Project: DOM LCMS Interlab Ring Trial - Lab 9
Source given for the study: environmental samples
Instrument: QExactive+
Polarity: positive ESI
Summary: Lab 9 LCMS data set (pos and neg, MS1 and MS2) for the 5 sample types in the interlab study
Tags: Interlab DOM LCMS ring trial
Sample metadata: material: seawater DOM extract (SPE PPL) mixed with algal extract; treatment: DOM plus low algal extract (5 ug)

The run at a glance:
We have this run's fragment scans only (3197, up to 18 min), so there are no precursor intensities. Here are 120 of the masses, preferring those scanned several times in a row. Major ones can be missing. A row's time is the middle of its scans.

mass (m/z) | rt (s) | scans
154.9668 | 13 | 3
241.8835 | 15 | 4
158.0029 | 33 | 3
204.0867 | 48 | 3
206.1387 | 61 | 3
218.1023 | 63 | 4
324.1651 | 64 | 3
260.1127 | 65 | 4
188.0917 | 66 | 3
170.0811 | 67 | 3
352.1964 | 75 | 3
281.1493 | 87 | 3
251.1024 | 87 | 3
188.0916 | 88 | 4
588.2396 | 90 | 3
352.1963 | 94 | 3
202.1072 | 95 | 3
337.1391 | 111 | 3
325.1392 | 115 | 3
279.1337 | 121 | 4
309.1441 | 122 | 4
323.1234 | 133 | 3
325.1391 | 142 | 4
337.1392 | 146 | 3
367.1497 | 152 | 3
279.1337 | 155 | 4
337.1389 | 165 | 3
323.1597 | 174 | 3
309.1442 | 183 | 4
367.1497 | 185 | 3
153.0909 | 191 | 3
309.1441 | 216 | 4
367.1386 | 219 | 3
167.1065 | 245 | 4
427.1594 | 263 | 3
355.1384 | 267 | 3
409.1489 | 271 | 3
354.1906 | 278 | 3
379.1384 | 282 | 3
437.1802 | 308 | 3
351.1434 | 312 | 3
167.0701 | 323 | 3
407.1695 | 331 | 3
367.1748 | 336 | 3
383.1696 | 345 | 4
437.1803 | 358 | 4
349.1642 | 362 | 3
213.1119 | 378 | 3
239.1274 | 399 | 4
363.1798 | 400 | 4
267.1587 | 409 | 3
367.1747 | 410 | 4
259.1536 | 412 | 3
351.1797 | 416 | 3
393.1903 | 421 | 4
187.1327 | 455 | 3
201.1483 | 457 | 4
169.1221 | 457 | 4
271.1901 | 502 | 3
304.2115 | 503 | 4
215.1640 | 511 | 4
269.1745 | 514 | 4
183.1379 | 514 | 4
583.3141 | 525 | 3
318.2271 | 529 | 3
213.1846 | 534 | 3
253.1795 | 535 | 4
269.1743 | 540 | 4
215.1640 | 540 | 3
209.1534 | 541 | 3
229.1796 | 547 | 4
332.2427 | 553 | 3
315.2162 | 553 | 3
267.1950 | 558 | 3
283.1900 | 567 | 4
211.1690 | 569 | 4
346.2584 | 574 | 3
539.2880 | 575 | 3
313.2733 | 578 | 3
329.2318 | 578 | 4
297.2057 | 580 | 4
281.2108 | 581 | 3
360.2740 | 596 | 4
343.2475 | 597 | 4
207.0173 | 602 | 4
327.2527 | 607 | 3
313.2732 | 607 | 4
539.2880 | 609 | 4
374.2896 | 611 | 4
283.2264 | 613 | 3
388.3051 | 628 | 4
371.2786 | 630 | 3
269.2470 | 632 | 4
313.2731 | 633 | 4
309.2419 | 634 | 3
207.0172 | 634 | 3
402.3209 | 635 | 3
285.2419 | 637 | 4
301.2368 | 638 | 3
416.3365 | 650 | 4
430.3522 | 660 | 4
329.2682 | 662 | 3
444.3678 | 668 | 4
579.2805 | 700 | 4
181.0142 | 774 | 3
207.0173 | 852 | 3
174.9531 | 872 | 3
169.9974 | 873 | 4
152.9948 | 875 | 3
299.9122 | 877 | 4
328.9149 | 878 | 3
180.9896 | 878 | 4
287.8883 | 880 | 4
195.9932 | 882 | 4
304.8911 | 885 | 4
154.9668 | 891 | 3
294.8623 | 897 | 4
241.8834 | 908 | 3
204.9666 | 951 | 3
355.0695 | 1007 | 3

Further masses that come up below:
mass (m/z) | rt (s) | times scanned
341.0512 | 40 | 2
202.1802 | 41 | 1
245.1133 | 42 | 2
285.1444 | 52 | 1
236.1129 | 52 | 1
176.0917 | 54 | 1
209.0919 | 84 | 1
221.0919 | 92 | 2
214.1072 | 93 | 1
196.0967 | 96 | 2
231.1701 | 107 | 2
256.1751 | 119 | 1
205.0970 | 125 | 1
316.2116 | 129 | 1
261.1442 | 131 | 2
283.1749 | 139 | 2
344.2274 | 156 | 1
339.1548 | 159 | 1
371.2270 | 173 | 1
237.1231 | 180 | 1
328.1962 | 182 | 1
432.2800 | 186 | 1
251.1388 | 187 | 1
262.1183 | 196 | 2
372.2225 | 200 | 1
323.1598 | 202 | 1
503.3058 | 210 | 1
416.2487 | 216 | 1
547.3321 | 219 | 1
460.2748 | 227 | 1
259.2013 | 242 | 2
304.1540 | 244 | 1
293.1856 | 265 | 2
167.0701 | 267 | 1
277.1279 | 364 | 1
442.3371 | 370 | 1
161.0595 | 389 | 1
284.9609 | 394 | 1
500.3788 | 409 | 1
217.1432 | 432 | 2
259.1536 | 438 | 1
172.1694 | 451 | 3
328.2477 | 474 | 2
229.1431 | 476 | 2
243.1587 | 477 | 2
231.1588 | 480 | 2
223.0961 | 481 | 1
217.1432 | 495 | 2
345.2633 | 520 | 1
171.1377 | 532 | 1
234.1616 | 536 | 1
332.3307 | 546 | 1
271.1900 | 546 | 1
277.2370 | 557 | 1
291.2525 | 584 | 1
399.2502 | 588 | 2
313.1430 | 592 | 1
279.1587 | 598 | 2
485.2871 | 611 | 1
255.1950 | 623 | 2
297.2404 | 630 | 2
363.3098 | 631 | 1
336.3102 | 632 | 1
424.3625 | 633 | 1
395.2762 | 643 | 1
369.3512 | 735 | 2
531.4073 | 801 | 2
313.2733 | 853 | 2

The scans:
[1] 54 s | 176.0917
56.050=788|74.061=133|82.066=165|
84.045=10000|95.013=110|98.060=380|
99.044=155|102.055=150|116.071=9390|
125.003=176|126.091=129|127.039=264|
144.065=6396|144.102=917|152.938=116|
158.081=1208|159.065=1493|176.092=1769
Tentatively dimethyl 2-aminopentanedioate, COC(=O)CCC(N)C(=O)OC (C7H13NO4, [M+H]+). (p = 0.70).
Chance of each structure for C7H13NO4 [M+H]+:
- dimethyl 2-aminopentanedioate, COC(=O)CCC(N)C(=O)OC 70%
- not listed 30%
Annotated peaks:
- m/z 56.050 C3H6N+
- m/z 84.045 C4H6NO+ (C3H8O3 lost)
- m/z 116.071 C5H10NO2+ (C2H4O2 lost)
- m/z 144.065 C6H10NO3+ (CH4O lost)
- m/z 158.081 C7H12NO3+ (H2O lost)
- m/z 159.065 C7H11O4+ (NH3 lost)
- m/z 176.092 precursor

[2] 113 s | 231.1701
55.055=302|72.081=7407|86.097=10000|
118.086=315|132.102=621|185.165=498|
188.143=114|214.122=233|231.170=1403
[M+H]+ of C11H22N2O3; a weak lead is ValylIsoleucine, CCC(C)C(NC(=O)C(N)C(C)C)C(=O)O or something close to it. (p = 0.55).
Annotated peaks:
- m/z 72.081 C4H10N+
- m/z 86.097 C5H12N+
- m/z 132.102 C6H14NO2+ (C5H9NO lost)
- m/z 185.165 C10H21N2O+ (CH2O2 lost)
- m/z 231.170 precursor

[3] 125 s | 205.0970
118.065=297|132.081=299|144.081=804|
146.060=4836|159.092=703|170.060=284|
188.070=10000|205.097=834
C11H12N2O2, seen as [M+H]+. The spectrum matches Tryptophan, NC(Cc1c[nH]c2ccccc12)C(=O)O (MSI level 2). Could also be O=C(O)CNCc1c[nH]c2ccccc12.
Annotated peaks:
- m/z 118.065 C8H8N+ (C3H5NO2 lost)
- m/z 132.081 C9H10N+ (C2H3NO2 lost)
- m/z 144.081 C10H10N+ (CH3NO2 lost)
- m/z 146.060 C9H8NO+ (C2H5NO lost)
- m/z 159.092 C10H11N2+ (CH2O2 lost)
- m/z 170.060 C11H8NO+ (H2O + NH3 lost)
- m/z 188.070 C11H10NO2+ (NH3 lost)
- m/z 205.097 precursor

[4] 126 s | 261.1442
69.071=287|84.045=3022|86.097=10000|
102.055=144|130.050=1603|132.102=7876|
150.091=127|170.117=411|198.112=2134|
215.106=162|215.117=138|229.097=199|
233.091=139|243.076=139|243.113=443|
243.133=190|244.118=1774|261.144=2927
Level 2: gamma-Glutamylleucine | C11H20N2O5 | [M+H]+ | OC(=O)C(CC(C)C)NC(=O)CCC(N)C(=O)O Stereochemistry is not determined.
Annotated peaks:
- m/z 84.045 C4H6NO+
- m/z 86.097 C5H12N+
- m/z 102.055 C4H8NO2+
- m/z 130.050 C5H8NO3+
- m/z 132.102 C6H14NO2+
- m/z 170.117 C9H16NO2+ (C2H5NO3 lost)
- m/z 198.112 C10H16NO3+ (CH5NO2 lost)
- m/z 244.118 C11H18NO5+ (NH3 lost)
- m/z 261.144 precursor

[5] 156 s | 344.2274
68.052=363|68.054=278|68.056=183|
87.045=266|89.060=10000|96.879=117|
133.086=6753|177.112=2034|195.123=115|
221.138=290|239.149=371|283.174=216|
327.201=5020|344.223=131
[M+NH4]+ of C14H30O8: heptaethylene glycol, OCCOCCOCCOCCOCCOCCOCCO. (p = 0.96).
Chance of each structure for C14H30O8 [M+NH4]+:
- heptaethylene glycol, OCCOCCOCCOCCOCCOCCOCCO 96%
- not listed 4%
Annotated peaks:
- m/z 89.060 C4H9O2+
- m/z 133.086 C6H13O3+
- m/z 177.112 C8H17O4+

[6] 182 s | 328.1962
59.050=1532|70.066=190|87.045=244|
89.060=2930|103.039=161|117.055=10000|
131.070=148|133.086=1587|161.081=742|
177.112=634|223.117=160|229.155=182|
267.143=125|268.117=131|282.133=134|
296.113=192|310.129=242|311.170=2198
[M+NH4]+ of C13H26O8, probably COC(=O)COCCOCCOCCOCCOCCO. (p = 0.73).
Chance of each structure for C13H26O8 [M+NH4]+:
- COC(=O)COCCOCCOCCOCCOCCO 73%
- not listed 27%
Annotated peaks:
- m/z 59.050 C3H7O+
- m/z 89.060 C4H9O2+
- m/z 117.055 C5H9O3+
- m/z 133.086 C6H13O3+
- m/z 161.081 C7H13O4+
- m/z 177.112 C8H17O4+

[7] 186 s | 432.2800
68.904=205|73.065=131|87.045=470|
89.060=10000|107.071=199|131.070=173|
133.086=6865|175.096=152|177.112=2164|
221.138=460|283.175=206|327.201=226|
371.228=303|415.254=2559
[M+NH4]+ of C18H38O10, probably Nonaethylene glycol, OCCOCCOCCOCCOCCOCCOCCOCCOCCO. (p = 0.88). Class: Organooxygen compounds.
Chance of each structure for C18H38O10 [M+NH4]+:
- Nonaethylene glycol, OCCOCCOCCOCCOCCOCCOCCOCCOCCO 88%
- not listed 12%
Annotated peaks:
- m/z 87.045 C4H7O2+
- m/z 89.060 C4H9O2+
- m/z 133.086 C6H13O3+
- m/z 177.112 C8H17O4+
- m/z 221.138 C10H21O5+
- m/z 415.254 C18H39O10+ (NH3 lost)

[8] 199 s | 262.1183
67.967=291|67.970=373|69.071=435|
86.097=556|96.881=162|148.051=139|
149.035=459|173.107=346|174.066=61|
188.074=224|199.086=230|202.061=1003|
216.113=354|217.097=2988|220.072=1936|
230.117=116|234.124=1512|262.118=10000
Imazapyr, C13H15N3O3, [M+H]+, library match (level 2). SMILES CC(C)C1(C)N=C(c2ncccc2C(=O)O)NC1=O.
Annotated peaks:
- m/z 69.071 C5H9+
- m/z 86.097 C5H12N+
- m/z 148.051 C7H6N3O+
- m/z 149.035 C7H5N2O2+
- m/z 173.107 C11H13N2+ (C2H3NO3 lost)
- m/z 174.066 C9H8N3O+ (C4H8O2 lost)
- m/z 199.086 C12H11N2O+ (CH5NO2 lost)
- m/z 202.061 C10H8N3O2+ (C3H8O lost)
- m/z 216.113 C12H14N3O+ (CH2O2 lost)
- m/z 217.097 C12H13N2O2+ (CH3NO lost)
- m/z 220.072 C10H10N3O3+ (C3H6 lost)
- m/z 234.124 C12H16N3O2+ (CO lost)
- m/z 262.118 precursor

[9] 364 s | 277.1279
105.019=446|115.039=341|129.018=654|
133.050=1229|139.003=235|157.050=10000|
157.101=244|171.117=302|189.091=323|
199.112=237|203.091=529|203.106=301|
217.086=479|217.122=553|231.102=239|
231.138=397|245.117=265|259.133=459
Tentatively Triethyl citrate, CCOC(=O)CC(O)(CC(=O)OCC)C(=O)OCC (C12H20O7, [M+H]+). (p = 0.59).
Chance of each structure for C12H20O7 [M+H]+:
- Triethyl citrate, CCOC(=O)CC(O)(CC(=O)OCC)C(=O)OCC 59%
- diethyl 3-hydroxy-3-(2-methoxyacetyl)pentanedioate, CCOC(=O)CC(O)(CC(=O)OCC)C(=O)COC 3%
- not listed 38%
Annotated peaks:
- m/z 105.019 C3H5O4+
- m/z 129.018 C5H5O4+
- m/z 133.050 C5H9O4+
- m/z 157.050 C7H9O4+
- m/z 203.091 C9H15O5+ (C3H6O2 lost)

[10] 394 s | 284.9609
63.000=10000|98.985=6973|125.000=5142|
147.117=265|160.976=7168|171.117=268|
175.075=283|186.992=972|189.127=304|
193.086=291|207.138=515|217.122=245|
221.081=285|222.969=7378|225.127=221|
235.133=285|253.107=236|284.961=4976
[M+H]+ of C6H12Cl3O4P: Tris(2-chloroethyl) phosphate, O=P(OCCCl)(OCCCl)OCCCl. (p = 0.95).
Chance of each structure for C6H12Cl3O4P [M+H]+:
- Tris(2-chloroethyl) phosphate, O=P(OCCCl)(OCCCl)OCCCl 95%
- not listed 5%

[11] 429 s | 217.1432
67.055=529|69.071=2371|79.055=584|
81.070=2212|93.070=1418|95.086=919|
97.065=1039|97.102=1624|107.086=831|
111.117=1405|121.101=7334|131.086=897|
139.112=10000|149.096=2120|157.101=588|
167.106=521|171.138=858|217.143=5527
C11H20O4, seen as [M+H]+. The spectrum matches 10-Methoxy-10-oxodecanoic acid, COC(=O)CCCCCCCCC(=O)O (MSI level 2). In shorthand, FA 10:1;O2 methyl ester.
Annotated peaks:
- m/z 67.055 C5H7+
- m/z 69.071 C5H9+
- m/z 79.055 C6H7+
- m/z 81.070 C6H9+
- m/z 93.070 C7H9+
- m/z 95.086 C7H11+
- m/z 97.065 C6H9O+
- m/z 97.102 C7H13+
- m/z 107.086 C8H11+
- m/z 111.117 C8H15+
- m/z 121.101 C9H13+
- m/z 131.086 C10H11+
- m/z 139.112 C9H15O+ (C2H6O3 lost)
- m/z 149.096 C10H13O+
- m/z 167.106 C10H15O2+
- m/z 171.138 C10H19O2+ (CH2O2 lost)
- m/z 217.143 precursor

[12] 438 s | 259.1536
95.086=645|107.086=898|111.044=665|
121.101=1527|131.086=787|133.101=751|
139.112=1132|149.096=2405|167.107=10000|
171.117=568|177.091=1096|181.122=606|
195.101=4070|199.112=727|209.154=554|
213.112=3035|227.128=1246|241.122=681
[M+H]+ of C13H22O5; a weak lead is dimethyl 4-oxoundecanedioate, COC(=O)CCCCCCC(=O)CCC(=O)OC or something close to it. (p = 0.50).
Chance of each structure for C13H22O5 [M+H]+:
- dimethyl 4-oxoundecanedioate, COC(=O)CCCCCCC(=O)CCC(=O)OC 14%
- not listed 86%
Annotated peaks:
- m/z 95.086 C7H11+
- m/z 107.086 C8H11+
- m/z 111.044 C6H7O2+
- m/z 121.101 C9H13+
- m/z 131.086 C10H11+
- m/z 133.101 C10H13+
- m/z 139.112 C9H15O+
- m/z 149.096 C10H13O+
- m/z 167.107 C10H15O2+ (C3H8O3 lost)
- m/z 177.091 C11H13O2+
- m/z 181.122 C11H17O2+ (C2H6O3 lost)
- m/z 195.101 C11H15O3+
- m/z 213.112 C11H17O4+ (C2H6O lost)
- m/z 227.128 C12H19O4+ (CH4O lost)

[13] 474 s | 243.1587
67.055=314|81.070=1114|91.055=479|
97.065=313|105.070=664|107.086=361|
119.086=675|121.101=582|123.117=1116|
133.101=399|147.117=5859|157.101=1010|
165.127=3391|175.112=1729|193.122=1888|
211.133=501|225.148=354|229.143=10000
A weak lead: FA 12:2;O2 methyl ester, C13H22O4, [M+H]+. (p = 0.55).
Annotated peaks:
- m/z 81.070 C6H9+
- m/z 91.055 C7H7+
- m/z 105.070 C8H9+
- m/z 119.086 C9H11+
- m/z 121.101 C9H13+
- m/z 123.117 C9H15+
- m/z 147.117 C11H15+
- m/z 157.101 C12H13+
- m/z 165.127 C11H17O+ (C2H6O3 lost)
- m/z 175.112 C12H15O+
- m/z 193.122 C12H17O2+
- m/z 211.133 C12H19O3+ (CH4O lost)
- m/z 229.143 C12H21O4+ (CH2 lost)

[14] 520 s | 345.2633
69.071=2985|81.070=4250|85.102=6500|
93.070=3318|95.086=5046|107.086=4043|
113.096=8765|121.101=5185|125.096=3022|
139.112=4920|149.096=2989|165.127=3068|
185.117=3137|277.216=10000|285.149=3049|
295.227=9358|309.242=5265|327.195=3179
A weak lead: FA 18:1;O3 methyl ester, C19H36O5, [M+H]+. (p = 0.52).
Annotated peaks:
- m/z 69.071 C5H9+
- m/z 81.070 C6H9+
- m/z 85.102 C6H13+
- m/z 93.070 C7H9+
- m/z 95.086 C7H11+
- m/z 107.086 C8H11+
- m/z 113.096 C7H13O+
- m/z 121.101 C9H13+
- m/z 125.096 C8H13O+
- m/z 139.112 C9H15O+
- m/z 149.096 C10H13O+
- m/z 165.127 C11H17O+
- m/z 185.117 C10H17O3+
- m/z 277.216 C18H29O2+
- m/z 295.227 C18H31O3+
- m/z 309.242 C19H33O3+ (2 H2O lost)

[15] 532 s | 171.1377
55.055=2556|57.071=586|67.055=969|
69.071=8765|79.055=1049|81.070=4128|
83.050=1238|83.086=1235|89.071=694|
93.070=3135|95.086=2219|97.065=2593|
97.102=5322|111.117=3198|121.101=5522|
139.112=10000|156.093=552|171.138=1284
A weak lead: FA 9:1 methyl ester, C10H18O2, [M+H]+. (p = 0.52).
Annotated peaks:
- m/z 55.055 C4H7+
- m/z 57.071 C4H9+
- m/z 67.055 C5H7+
- m/z 69.071 C5H9+
- m/z 79.055 C6H7+
- m/z 81.070 C6H9+ (C4H10O2 lost)
- m/z 83.050 C5H7O+ (C5H12O lost)
- m/z 83.086 C6H11+ (C4H8O2 lost)
- m/z 93.070 C7H9+
- m/z 95.086 C7H11+ (C3H8O2 lost)
- m/z 97.065 C6H9O+ (C4H10O lost)
- m/z 97.102 C7H13+ (C3H6O2 lost)
- m/z 111.117 C8H15+ (C2H4O2 lost)
- m/z 121.101 C9H13+
- m/z 139.112 C9H15O+ (CH4O lost)
- m/z 171.138 precursor

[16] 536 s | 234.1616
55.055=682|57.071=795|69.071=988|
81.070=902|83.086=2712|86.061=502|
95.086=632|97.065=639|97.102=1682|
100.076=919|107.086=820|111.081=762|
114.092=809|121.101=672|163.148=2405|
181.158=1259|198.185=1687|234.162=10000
[M+H]+ of C12H24ClNO; a weak lead is 12-chlorododecanamide, NC(=O)CCCCCCCCCCCCl or something close to it. (p = 0.67).
Annotated peaks:
- m/z 55.055 C4H7+
- m/z 57.071 C4H9+
- m/z 69.071 C5H9+
- m/z 81.070 C6H9+
- m/z 83.086 C6H11+
- m/z 86.061 C4H8NO+
- m/z 95.086 C7H11+
- m/z 97.065 C6H9O+
- m/z 97.102 C7H13+
- m/z 100.076 C5H10NO+
- m/z 107.086 C8H11+
- m/z 111.081 C7H11O+
- m/z 114.092 C6H12NO+
- m/z 121.101 C9H13+
- m/z 198.185 C12H24NO+ (HCl lost)
- m/z 234.162 precursor

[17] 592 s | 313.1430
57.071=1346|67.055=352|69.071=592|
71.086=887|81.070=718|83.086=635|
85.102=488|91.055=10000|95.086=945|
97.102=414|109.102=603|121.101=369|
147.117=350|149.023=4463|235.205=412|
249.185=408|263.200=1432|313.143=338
[M+H]+ of C19H20O4; a weak lead is Benzyl butyl phthalate, CCCCOC(=O)c1ccccc1C(=O)OCc1ccccc1 or something close to it. (p = 0.65).
Chance of each structure for C19H20O4 [M+H]+:
- Benzyl butyl phthalate, CCCCOC(=O)c1ccccc1C(=O)OCc1ccccc1 12%
- not listed 88%
Annotated peaks:
- m/z 57.071 C4H9+
- m/z 69.071 C5H9+
- m/z 71.086 C5H11+
- m/z 81.070 C6H9+
- m/z 83.086 C6H11+
- m/z 85.102 C6H13+
- m/z 91.055 C7H7+
- m/z 95.086 C7H11+
- m/z 97.102 C7H13+
- m/z 109.102 C8H13+
- m/z 149.023 C8H5O3+
- m/z 313.143 precursor

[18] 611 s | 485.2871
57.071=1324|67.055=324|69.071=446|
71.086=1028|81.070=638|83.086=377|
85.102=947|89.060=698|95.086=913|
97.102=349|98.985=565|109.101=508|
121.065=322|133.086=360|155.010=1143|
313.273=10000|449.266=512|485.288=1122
A weak lead: LPG 16:0, C22H45O9P, [M+H]+.

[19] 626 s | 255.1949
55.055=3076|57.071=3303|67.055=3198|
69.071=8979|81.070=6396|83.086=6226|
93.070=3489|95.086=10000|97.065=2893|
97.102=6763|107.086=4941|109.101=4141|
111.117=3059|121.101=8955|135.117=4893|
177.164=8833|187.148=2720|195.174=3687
[M+H-H2O]+ of C15H28O4; a weak lead is 14-methoxy-14-oxotetradecanoic acid, COC(=O)CCCCCCCCCCCCC(=O)O or something close to it. (p = 0.52).
Chance of each structure for C15H28O4 [M+H-H2O]+:
- 14-methoxy-14-oxotetradecanoic acid, COC(=O)CCCCCCCCCCCCC(=O)O 26%
- not listed 74%
Annotated peaks:
- m/z 55.055 C4H7+
- m/z 57.071 C4H9+
- m/z 67.055 C5H7+
- m/z 69.071 C5H9+
- m/z 81.070 C6H9+
- m/z 83.086 C6H11+
- m/z 93.070 C7H9+
- m/z 95.086 C7H11+
- m/z 97.065 C6H9O+
- m/z 97.102 C7H13+
- m/z 107.086 C8H11+
- m/z 109.101 C8H13+
- m/z 111.117 C8H15+
- m/z 121.101 C9H13+
- m/z 135.117 C10H15+
- m/z 177.164 C13H21+ (C2H6O3 lost)
- m/z 187.148 C14H19+
- m/z 195.174 C13H23O+ (C2H4O2 lost)

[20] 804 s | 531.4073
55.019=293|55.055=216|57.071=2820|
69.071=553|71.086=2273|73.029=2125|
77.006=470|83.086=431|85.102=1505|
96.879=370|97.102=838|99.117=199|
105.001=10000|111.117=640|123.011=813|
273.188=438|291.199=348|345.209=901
Level 3: C30H58O5S | [M+H]+ | CCCCCCCCCCCCOC(=O)CCSCCC(=O)OCCCCCCC(O)CCCCC or isomer Chain, branch and double-bond positions are not determined.
Annotated peaks:
- m/z 71.086 C5H11+
- m/z 73.029 C3H5O2+
- m/z 77.006 C2H5OS+
- m/z 83.086 C6H11+
- m/z 85.102 C6H13+
- m/z 97.102 C7H13+
- m/z 99.117 C7H15+
- m/z 105.001 C3H5O2S+
- m/z 111.117 C8H15+
- m/z 123.011 C3H7O3S+
- m/z 291.199 C15H31O3S+

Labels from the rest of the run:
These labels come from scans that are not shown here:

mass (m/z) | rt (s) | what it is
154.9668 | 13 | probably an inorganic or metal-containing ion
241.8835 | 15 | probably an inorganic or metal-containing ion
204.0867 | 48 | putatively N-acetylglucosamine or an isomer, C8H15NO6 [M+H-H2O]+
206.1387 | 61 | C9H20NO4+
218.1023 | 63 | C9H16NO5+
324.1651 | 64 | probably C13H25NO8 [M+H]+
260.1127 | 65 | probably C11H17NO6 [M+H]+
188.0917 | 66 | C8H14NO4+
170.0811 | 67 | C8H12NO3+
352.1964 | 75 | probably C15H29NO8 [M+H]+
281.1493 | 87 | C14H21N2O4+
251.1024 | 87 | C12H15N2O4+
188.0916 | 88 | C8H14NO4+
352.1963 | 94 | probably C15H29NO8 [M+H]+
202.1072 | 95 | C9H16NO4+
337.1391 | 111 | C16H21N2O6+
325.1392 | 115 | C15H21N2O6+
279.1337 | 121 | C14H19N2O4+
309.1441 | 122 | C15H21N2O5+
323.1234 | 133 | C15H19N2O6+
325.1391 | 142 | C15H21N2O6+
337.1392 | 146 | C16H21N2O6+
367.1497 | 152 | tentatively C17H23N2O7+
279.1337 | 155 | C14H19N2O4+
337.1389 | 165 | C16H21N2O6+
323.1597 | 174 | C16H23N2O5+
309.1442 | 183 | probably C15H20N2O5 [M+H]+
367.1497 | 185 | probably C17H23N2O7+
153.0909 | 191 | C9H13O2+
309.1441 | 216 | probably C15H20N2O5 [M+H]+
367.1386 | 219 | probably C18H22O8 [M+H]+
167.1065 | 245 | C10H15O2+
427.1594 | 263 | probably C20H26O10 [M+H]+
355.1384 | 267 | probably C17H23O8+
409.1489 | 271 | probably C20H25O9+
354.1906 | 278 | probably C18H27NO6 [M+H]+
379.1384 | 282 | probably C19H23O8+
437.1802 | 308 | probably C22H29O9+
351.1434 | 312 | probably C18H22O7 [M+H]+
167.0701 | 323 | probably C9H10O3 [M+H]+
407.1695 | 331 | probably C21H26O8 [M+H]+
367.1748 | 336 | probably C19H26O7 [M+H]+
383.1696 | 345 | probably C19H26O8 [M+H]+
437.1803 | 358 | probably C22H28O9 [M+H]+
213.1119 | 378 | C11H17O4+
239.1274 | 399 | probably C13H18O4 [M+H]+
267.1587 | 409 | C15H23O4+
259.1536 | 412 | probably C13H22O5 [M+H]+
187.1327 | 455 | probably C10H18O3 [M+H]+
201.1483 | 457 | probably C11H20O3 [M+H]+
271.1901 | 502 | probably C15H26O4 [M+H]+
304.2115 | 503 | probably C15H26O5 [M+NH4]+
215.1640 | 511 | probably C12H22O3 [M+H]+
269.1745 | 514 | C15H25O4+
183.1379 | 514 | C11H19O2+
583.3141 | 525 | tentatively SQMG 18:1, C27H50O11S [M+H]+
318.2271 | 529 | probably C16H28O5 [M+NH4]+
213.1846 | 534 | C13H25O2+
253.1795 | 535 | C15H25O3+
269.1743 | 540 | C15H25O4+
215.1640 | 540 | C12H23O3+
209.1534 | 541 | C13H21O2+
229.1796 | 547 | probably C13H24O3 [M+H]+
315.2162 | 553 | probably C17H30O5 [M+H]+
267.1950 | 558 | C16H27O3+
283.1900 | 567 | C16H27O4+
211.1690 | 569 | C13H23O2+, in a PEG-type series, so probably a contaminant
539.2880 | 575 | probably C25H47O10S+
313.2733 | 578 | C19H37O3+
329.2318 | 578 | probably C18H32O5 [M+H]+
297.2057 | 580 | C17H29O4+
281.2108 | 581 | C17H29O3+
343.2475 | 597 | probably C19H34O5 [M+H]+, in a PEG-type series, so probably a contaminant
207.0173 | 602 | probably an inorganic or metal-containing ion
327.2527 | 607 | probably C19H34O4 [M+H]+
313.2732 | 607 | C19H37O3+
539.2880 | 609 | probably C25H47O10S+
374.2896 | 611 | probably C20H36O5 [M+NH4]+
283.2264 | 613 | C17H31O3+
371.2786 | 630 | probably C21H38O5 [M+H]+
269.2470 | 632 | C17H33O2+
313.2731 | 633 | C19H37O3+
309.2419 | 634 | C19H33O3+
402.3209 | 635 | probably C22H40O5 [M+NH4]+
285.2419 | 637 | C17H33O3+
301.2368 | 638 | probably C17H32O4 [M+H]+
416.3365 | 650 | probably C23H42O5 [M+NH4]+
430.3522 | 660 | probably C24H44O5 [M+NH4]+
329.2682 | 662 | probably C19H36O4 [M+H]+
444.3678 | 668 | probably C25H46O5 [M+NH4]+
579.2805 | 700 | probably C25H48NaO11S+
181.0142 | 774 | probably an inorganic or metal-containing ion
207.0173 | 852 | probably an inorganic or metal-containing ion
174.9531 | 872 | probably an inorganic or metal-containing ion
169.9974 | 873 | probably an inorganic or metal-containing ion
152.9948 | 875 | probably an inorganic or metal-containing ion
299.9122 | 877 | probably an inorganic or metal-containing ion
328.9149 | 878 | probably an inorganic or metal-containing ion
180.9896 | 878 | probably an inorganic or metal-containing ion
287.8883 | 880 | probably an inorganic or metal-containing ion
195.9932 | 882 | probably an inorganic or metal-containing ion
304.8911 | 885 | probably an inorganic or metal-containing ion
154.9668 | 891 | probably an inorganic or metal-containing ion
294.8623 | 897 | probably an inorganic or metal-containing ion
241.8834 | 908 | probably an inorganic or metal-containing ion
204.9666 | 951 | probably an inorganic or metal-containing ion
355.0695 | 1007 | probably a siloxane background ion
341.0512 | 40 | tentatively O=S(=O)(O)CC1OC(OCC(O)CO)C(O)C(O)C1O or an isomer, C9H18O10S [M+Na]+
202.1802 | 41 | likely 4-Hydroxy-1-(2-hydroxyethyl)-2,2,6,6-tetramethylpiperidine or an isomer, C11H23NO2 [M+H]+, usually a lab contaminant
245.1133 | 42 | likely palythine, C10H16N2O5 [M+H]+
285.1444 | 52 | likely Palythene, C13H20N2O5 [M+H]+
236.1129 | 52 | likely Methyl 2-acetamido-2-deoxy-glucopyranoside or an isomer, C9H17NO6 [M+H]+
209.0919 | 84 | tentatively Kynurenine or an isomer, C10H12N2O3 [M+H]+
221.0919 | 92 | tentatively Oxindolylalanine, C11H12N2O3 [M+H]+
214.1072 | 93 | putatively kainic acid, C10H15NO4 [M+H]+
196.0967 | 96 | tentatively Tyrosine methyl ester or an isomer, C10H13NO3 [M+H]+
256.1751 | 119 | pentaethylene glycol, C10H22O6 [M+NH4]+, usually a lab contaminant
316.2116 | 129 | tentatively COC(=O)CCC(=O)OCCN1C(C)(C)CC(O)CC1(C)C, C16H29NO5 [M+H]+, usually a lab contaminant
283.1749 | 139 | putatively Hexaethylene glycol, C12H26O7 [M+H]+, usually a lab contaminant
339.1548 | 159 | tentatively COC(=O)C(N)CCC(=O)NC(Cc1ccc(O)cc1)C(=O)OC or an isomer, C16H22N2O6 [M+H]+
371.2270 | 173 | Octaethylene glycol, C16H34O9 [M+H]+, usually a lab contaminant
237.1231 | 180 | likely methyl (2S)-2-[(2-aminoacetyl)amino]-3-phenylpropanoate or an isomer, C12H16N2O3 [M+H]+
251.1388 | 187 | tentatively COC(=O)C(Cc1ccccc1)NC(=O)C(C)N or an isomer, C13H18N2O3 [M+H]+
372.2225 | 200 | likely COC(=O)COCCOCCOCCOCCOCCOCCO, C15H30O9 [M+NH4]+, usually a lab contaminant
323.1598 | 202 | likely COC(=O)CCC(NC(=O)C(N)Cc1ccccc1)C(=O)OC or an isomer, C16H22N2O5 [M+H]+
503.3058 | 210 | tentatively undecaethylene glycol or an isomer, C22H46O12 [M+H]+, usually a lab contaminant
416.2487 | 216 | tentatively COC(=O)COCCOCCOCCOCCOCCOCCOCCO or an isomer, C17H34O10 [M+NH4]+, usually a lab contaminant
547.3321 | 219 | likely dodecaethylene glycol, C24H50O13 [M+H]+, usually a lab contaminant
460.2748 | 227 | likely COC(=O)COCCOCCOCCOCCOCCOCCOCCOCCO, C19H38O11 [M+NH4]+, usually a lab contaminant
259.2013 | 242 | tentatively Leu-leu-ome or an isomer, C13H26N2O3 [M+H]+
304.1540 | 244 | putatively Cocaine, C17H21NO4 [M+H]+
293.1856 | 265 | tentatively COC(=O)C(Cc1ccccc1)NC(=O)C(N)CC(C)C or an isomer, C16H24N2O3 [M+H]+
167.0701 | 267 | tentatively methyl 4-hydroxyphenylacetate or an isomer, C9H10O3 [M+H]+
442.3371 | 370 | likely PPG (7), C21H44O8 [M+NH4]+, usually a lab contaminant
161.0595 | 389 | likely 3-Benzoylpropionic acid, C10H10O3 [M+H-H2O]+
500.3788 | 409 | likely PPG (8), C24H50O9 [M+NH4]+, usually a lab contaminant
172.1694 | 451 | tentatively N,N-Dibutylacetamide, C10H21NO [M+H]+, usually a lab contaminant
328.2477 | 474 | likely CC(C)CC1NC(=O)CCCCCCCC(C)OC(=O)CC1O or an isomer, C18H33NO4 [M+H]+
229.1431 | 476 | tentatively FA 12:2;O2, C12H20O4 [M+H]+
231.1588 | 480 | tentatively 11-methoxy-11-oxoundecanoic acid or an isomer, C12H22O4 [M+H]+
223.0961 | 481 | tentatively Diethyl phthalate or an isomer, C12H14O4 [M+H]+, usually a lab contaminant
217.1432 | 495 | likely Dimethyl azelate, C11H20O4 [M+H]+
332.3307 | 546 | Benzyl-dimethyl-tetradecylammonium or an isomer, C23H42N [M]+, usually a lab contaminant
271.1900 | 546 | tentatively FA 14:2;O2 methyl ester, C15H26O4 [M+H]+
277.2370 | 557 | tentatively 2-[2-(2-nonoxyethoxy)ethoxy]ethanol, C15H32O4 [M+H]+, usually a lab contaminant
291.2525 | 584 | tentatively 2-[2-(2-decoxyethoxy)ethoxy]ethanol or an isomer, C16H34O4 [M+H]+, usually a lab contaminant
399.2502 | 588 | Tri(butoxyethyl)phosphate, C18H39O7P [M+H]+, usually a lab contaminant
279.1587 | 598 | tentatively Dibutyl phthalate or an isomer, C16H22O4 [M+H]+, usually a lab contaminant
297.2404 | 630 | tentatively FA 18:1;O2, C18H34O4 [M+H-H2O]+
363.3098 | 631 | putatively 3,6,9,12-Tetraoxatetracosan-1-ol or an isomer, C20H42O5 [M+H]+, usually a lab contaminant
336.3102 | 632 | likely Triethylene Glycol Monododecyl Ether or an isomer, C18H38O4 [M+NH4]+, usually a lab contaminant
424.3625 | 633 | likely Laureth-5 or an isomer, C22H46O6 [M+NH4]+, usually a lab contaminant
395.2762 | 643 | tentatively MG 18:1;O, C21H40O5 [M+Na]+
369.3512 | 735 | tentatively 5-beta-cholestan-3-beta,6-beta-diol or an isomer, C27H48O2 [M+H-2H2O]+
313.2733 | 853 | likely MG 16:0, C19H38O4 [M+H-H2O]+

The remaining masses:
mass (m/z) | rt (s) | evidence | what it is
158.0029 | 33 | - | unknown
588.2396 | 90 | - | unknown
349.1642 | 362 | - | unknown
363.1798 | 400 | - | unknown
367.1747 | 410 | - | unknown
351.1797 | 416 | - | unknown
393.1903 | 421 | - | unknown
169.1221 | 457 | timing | probably [M+H-H2O]+ of the molecule that gives 187.1327 (C10H18O3)
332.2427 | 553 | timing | probably [M+NH4]+ of the molecule that gives 315.2162 (C17H30O5)
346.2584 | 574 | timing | probably [M+NH4]+ of the molecule that gives 329.2318 (C18H32O5)
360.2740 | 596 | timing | probably [M+NH4]+ of the molecule that gives 343.2475 (C19H34O5), in a PEG-type series, so probably a contaminant
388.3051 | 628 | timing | probably [M+NH4]+ of the molecule that gives 371.2786 (C21H38O5)
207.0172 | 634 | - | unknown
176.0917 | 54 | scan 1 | tentatively dimethyl 2-aminopentanedioate, C7H13NO4 [M+H]+
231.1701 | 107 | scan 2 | tentatively ValylIsoleucine or an isomer, C11H22N2O3 [M+H]+
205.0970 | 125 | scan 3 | putatively Tryptophan or an isomer, C11H12N2O2 [M+H]+
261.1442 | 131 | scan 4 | putatively gamma-Glutamylleucine or an isomer, C11H20N2O5 [M+H]+
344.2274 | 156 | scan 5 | heptaethylene glycol, C14H30O8 [M+NH4]+, usually a lab contaminant
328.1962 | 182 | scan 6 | likely COC(=O)COCCOCCOCCOCCOCCO, C13H26O8 [M+NH4]+, usually a lab contaminant
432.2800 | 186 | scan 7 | likely Nonaethylene glycol, C18H38O10 [M+NH4]+, usually a lab contaminant
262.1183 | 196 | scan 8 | putatively Imazapyr, C13H15N3O3 [M+H]+
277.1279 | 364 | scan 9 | tentatively Triethyl citrate, C12H20O7 [M+H]+, usually a lab contaminant
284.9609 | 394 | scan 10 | Tris(2-chloroethyl) phosphate, C6H12Cl3O4P [M+H]+, usually a lab contaminant
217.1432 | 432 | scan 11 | putatively 10-Methoxy-10-oxodecanoic acid, C11H20O4 [M+H]+, usually a lab contaminant
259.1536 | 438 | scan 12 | tentatively dimethyl 4-oxoundecanedioate or an isomer, C13H22O5 [M+H]+
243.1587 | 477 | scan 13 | tentatively FA 12:2;O2 methyl ester, C13H22O4 [M+H]+
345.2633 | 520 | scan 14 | tentatively FA 18:1;O3 methyl ester, C19H36O5 [M+H]+
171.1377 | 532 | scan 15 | tentatively FA 9:1 methyl ester, C10H18O2 [M+H]+
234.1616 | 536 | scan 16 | tentatively 12-chlorododecanamide or an isomer, C12H24ClNO [M+H]+
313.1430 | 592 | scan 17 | tentatively Benzyl butyl phthalate or an isomer, C19H20O4 [M+H]+, usually a lab contaminant
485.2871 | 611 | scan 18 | tentatively LPG 16:0, C22H45O9P [M+H]+
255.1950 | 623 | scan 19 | tentatively 14-methoxy-14-oxotetradecanoic acid or an isomer, C15H28O4 [M+H-H2O]+, though it lies in a PEG-type series
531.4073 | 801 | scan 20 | tentatively CCCCCCCCCCCCOC(=O)CCSCCC(=O)OCCCCCCC(O)CCCCC or an isomer, C30H58O5S [M+H]+, usually a lab contaminant

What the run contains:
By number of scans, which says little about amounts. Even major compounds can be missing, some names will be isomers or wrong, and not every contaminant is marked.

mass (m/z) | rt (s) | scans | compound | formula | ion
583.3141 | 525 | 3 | tentatively SQMG 18:1 | C27H50O11S | [M+H]+
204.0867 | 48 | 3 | putatively N-acetylglucosamine or an isomer | C8H15NO6 | [M+H-H2O]+
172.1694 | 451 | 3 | tentatively N,N-Dibutylacetamide, usually a lab contaminant | C10H21NO | [M+H]+
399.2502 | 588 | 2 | Tri(butoxyethyl)phosphate, usually a lab contaminant | C18H39O7P | [M+H]+
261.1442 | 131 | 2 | putatively gamma-Glutamylleucine or an isomer | C11H20N2O5 | [M+H]+
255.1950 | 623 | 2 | tentatively 14-methoxy-14-oxotetradecanoic acid or an isomer | C15H28O4 | [M+H-H2O]+
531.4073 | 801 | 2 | tentatively CCCCCCCCCCCCOC(=O)CCSCCC(=O)OCCCCCCC(O)CCCCC or an isomer, usually a lab contaminant | C30H58O5S | [M+H]+
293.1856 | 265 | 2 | tentatively COC(=O)C(Cc1ccccc1)NC(=O)C(N)CC(C)C or an isomer | C16H24N2O3 | [M+H]+
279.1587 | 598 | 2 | tentatively Dibutyl phthalate or an isomer, usually a lab contaminant | C16H22O4 | [M+H]+
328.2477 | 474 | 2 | likely CC(C)CC1NC(=O)CCCCCCCC(C)OC(=O)CC1O or an isomer | C18H33NO4 | [M+H]+
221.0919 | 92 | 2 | tentatively Oxindolylalanine | C11H12N2O3 | [M+H]+
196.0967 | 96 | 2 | tentatively Tyrosine methyl ester or an isomer | C10H13NO3 | [M+H]+
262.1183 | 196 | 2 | putatively Imazapyr | C13H15N3O3 | [M+H]+
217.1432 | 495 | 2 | likely Dimethyl azelate | C11H20O4 | [M+H]+
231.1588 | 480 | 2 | tentatively 11-methoxy-11-oxoundecanoic acid or an isomer | C12H22O4 | [M+H]+
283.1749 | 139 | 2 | putatively Hexaethylene glycol, usually a lab contaminant | C12H26O7 | [M+H]+
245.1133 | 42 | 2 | likely palythine | C10H16N2O5 | [M+H]+
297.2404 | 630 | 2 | tentatively FA 18:1;O2 | C18H34O4 | [M+H-H2O]+
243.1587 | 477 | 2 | tentatively FA 12:2;O2 methyl ester | C13H22O4 | [M+H]+
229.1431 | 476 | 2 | tentatively FA 12:2;O2 | C12H20O4 | [M+H]+
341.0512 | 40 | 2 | tentatively O=S(=O)(O)CC1OC(OCC(O)CO)C(O)C(O)C1O or an isomer | C9H18O10S | [M+Na]+
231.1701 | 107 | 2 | tentatively ValylIsoleucine or an isomer | C11H22N2O3 | [M+H]+
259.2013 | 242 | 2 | tentatively Leu-leu-ome or an isomer | C13H26N2O3 | [M+H]+
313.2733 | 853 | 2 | likely MG 16:0 | C19H38O4 | [M+H-H2O]+
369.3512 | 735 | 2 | tentatively 5-beta-cholestan-3-beta,6-beta-diol or an isomer | C27H48O2 | [M+H-2H2O]+
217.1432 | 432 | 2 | putatively 10-Methoxy-10-oxodecanoic acid, usually a lab contaminant | C11H20O4 | [M+H]+
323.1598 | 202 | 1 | likely COC(=O)CCC(NC(=O)C(N)Cc1ccccc1)C(=O)OC or an isomer | C16H22N2O5 | [M+H]+
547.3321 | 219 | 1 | likely dodecaethylene glycol, usually a lab contaminant | C24H50O13 | [M+H]+
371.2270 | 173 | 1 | Octaethylene glycol, usually a lab contaminant | C16H34O9 | [M+H]+
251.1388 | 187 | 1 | tentatively COC(=O)C(Cc1ccccc1)NC(=O)C(C)N or an isomer | C13H18N2O3 | [M+H]+
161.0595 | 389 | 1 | likely 3-Benzoylpropionic acid | C10H10O3 | [M+H-H2O]+
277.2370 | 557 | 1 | tentatively 2-[2-(2-nonoxyethoxy)ethoxy]ethanol, usually a lab contaminant | C15H32O4 | [M+H]+
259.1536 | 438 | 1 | tentatively dimethyl 4-oxoundecanedioate or an isomer | C13H22O5 | [M+H]+
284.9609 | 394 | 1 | Tris(2-chloroethyl) phosphate, usually a lab contaminant | C6H12Cl3O4P | [M+H]+
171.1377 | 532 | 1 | tentatively FA 9:1 methyl ester | C10H18O2 | [M+H]+
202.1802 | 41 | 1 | likely 4-Hydroxy-1-(2-hydroxyethyl)-2,2,6,6-tetramethylpiperidine or an isomer, usually a lab contaminant | C11H23NO2 | [M+H]+
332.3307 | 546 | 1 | Benzyl-dimethyl-tetradecylammonium or an isomer, usually a lab contaminant | C23H42N | [M]+
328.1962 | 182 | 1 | likely COC(=O)COCCOCCOCCOCCOCCO, usually a lab contaminant | C13H26O8 | [M+NH4]+
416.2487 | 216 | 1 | tentatively COC(=O)COCCOCCOCCOCCOCCOCCOCCO or an isomer, usually a lab contaminant | C17H34O10 | [M+NH4]+
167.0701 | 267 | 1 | tentatively methyl 4-hydroxyphenylacetate or an isomer | C9H10O3 | [M+H]+
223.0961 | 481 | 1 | tentatively Diethyl phthalate or an isomer, usually a lab contaminant | C12H14O4 | [M+H]+
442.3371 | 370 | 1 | likely PPG (7), usually a lab contaminant | C21H44O8 | [M+NH4]+
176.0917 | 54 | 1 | tentatively dimethyl 2-aminopentanedioate | C7H13NO4 | [M+H]+
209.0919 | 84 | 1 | tentatively Kynurenine or an isomer | C10H12N2O3 | [M+H]+
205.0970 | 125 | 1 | putatively Tryptophan or an isomer | C11H12N2O2 | [M+H]+
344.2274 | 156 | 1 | heptaethylene glycol, usually a lab contaminant | C14H30O8 | [M+NH4]+
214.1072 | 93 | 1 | putatively kainic acid | C10H15NO4 | [M+H]+
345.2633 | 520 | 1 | tentatively FA 18:1;O3 methyl ester | C19H36O5 | [M+H]+
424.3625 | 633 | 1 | likely Laureth-5 or an isomer, usually a lab contaminant | C22H46O6 | [M+NH4]+
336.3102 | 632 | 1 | likely Triethylene Glycol Monododecyl Ether or an isomer, usually a lab contaminant | C18H38O4 | [M+NH4]+
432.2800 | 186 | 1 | likely Nonaethylene glycol, usually a lab contaminant | C18H38O10 | [M+NH4]+
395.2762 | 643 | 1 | tentatively MG 18:1;O | C21H40O5 | [M+Na]+
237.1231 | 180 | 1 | likely methyl (2S)-2-[(2-aminoacetyl)amino]-3-phenylpropanoate or an isomer | C12H16N2O3 | [M+H]+
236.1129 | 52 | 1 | likely Methyl 2-acetamido-2-deoxy-glucopyranoside or an isomer | C9H17NO6 | [M+H]+
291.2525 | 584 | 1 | tentatively 2-[2-(2-decoxyethoxy)ethoxy]ethanol or an isomer, usually a lab contaminant | C16H34O4 | [M+H]+
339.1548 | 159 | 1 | tentatively COC(=O)C(N)CCC(=O)NC(Cc1ccc(O)cc1)C(=O)OC or an isomer | C16H22N2O6 | [M+H]+
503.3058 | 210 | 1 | tentatively undecaethylene glycol or an isomer, usually a lab contaminant | C22H46O12 | [M+H]+
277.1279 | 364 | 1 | tentatively Triethyl citrate, usually a lab contaminant | C12H20O7 | [M+H]+
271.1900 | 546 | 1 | tentatively FA 14:2;O2 methyl ester | C15H26O4 | [M+H]+
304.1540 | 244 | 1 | putatively Cocaine | C17H21NO4 | [M+H]+
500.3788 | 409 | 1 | likely PPG (8), usually a lab contaminant | C24H50O9 | [M+NH4]+
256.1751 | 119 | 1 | pentaethylene glycol, usually a lab contaminant | C10H22O6 | [M+NH4]+
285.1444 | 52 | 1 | likely Palythene | C13H20N2O5 | [M+H]+
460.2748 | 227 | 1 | likely COC(=O)COCCOCCOCCOCCOCCOCCOCCOCCO, usually a lab contaminant | C19H38O11 | [M+NH4]+
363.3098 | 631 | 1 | putatively 3,6,9,12-Tetraoxatetracosan-1-ol or an isomer, usually a lab contaminant | C20H42O5 | [M+H]+
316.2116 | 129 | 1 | tentatively COC(=O)CCC(=O)OCCN1C(C)(C)CC(O)CC1(C)C, usually a lab contaminant | C16H29NO5 | [M+H]+
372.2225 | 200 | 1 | likely COC(=O)COCCOCCOCCOCCOCCOCCO, usually a lab contaminant | C15H30O9 | [M+NH4]+
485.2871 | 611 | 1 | tentatively LPG 16:0 | C22H45O9P | [M+H]+
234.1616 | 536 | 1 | tentatively 12-chlorododecanamide or an isomer | C12H24ClNO | [M+H]+
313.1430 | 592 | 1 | tentatively Benzyl butyl phthalate or an isomer, usually a lab contaminant | C19H20O4 | [M+H]+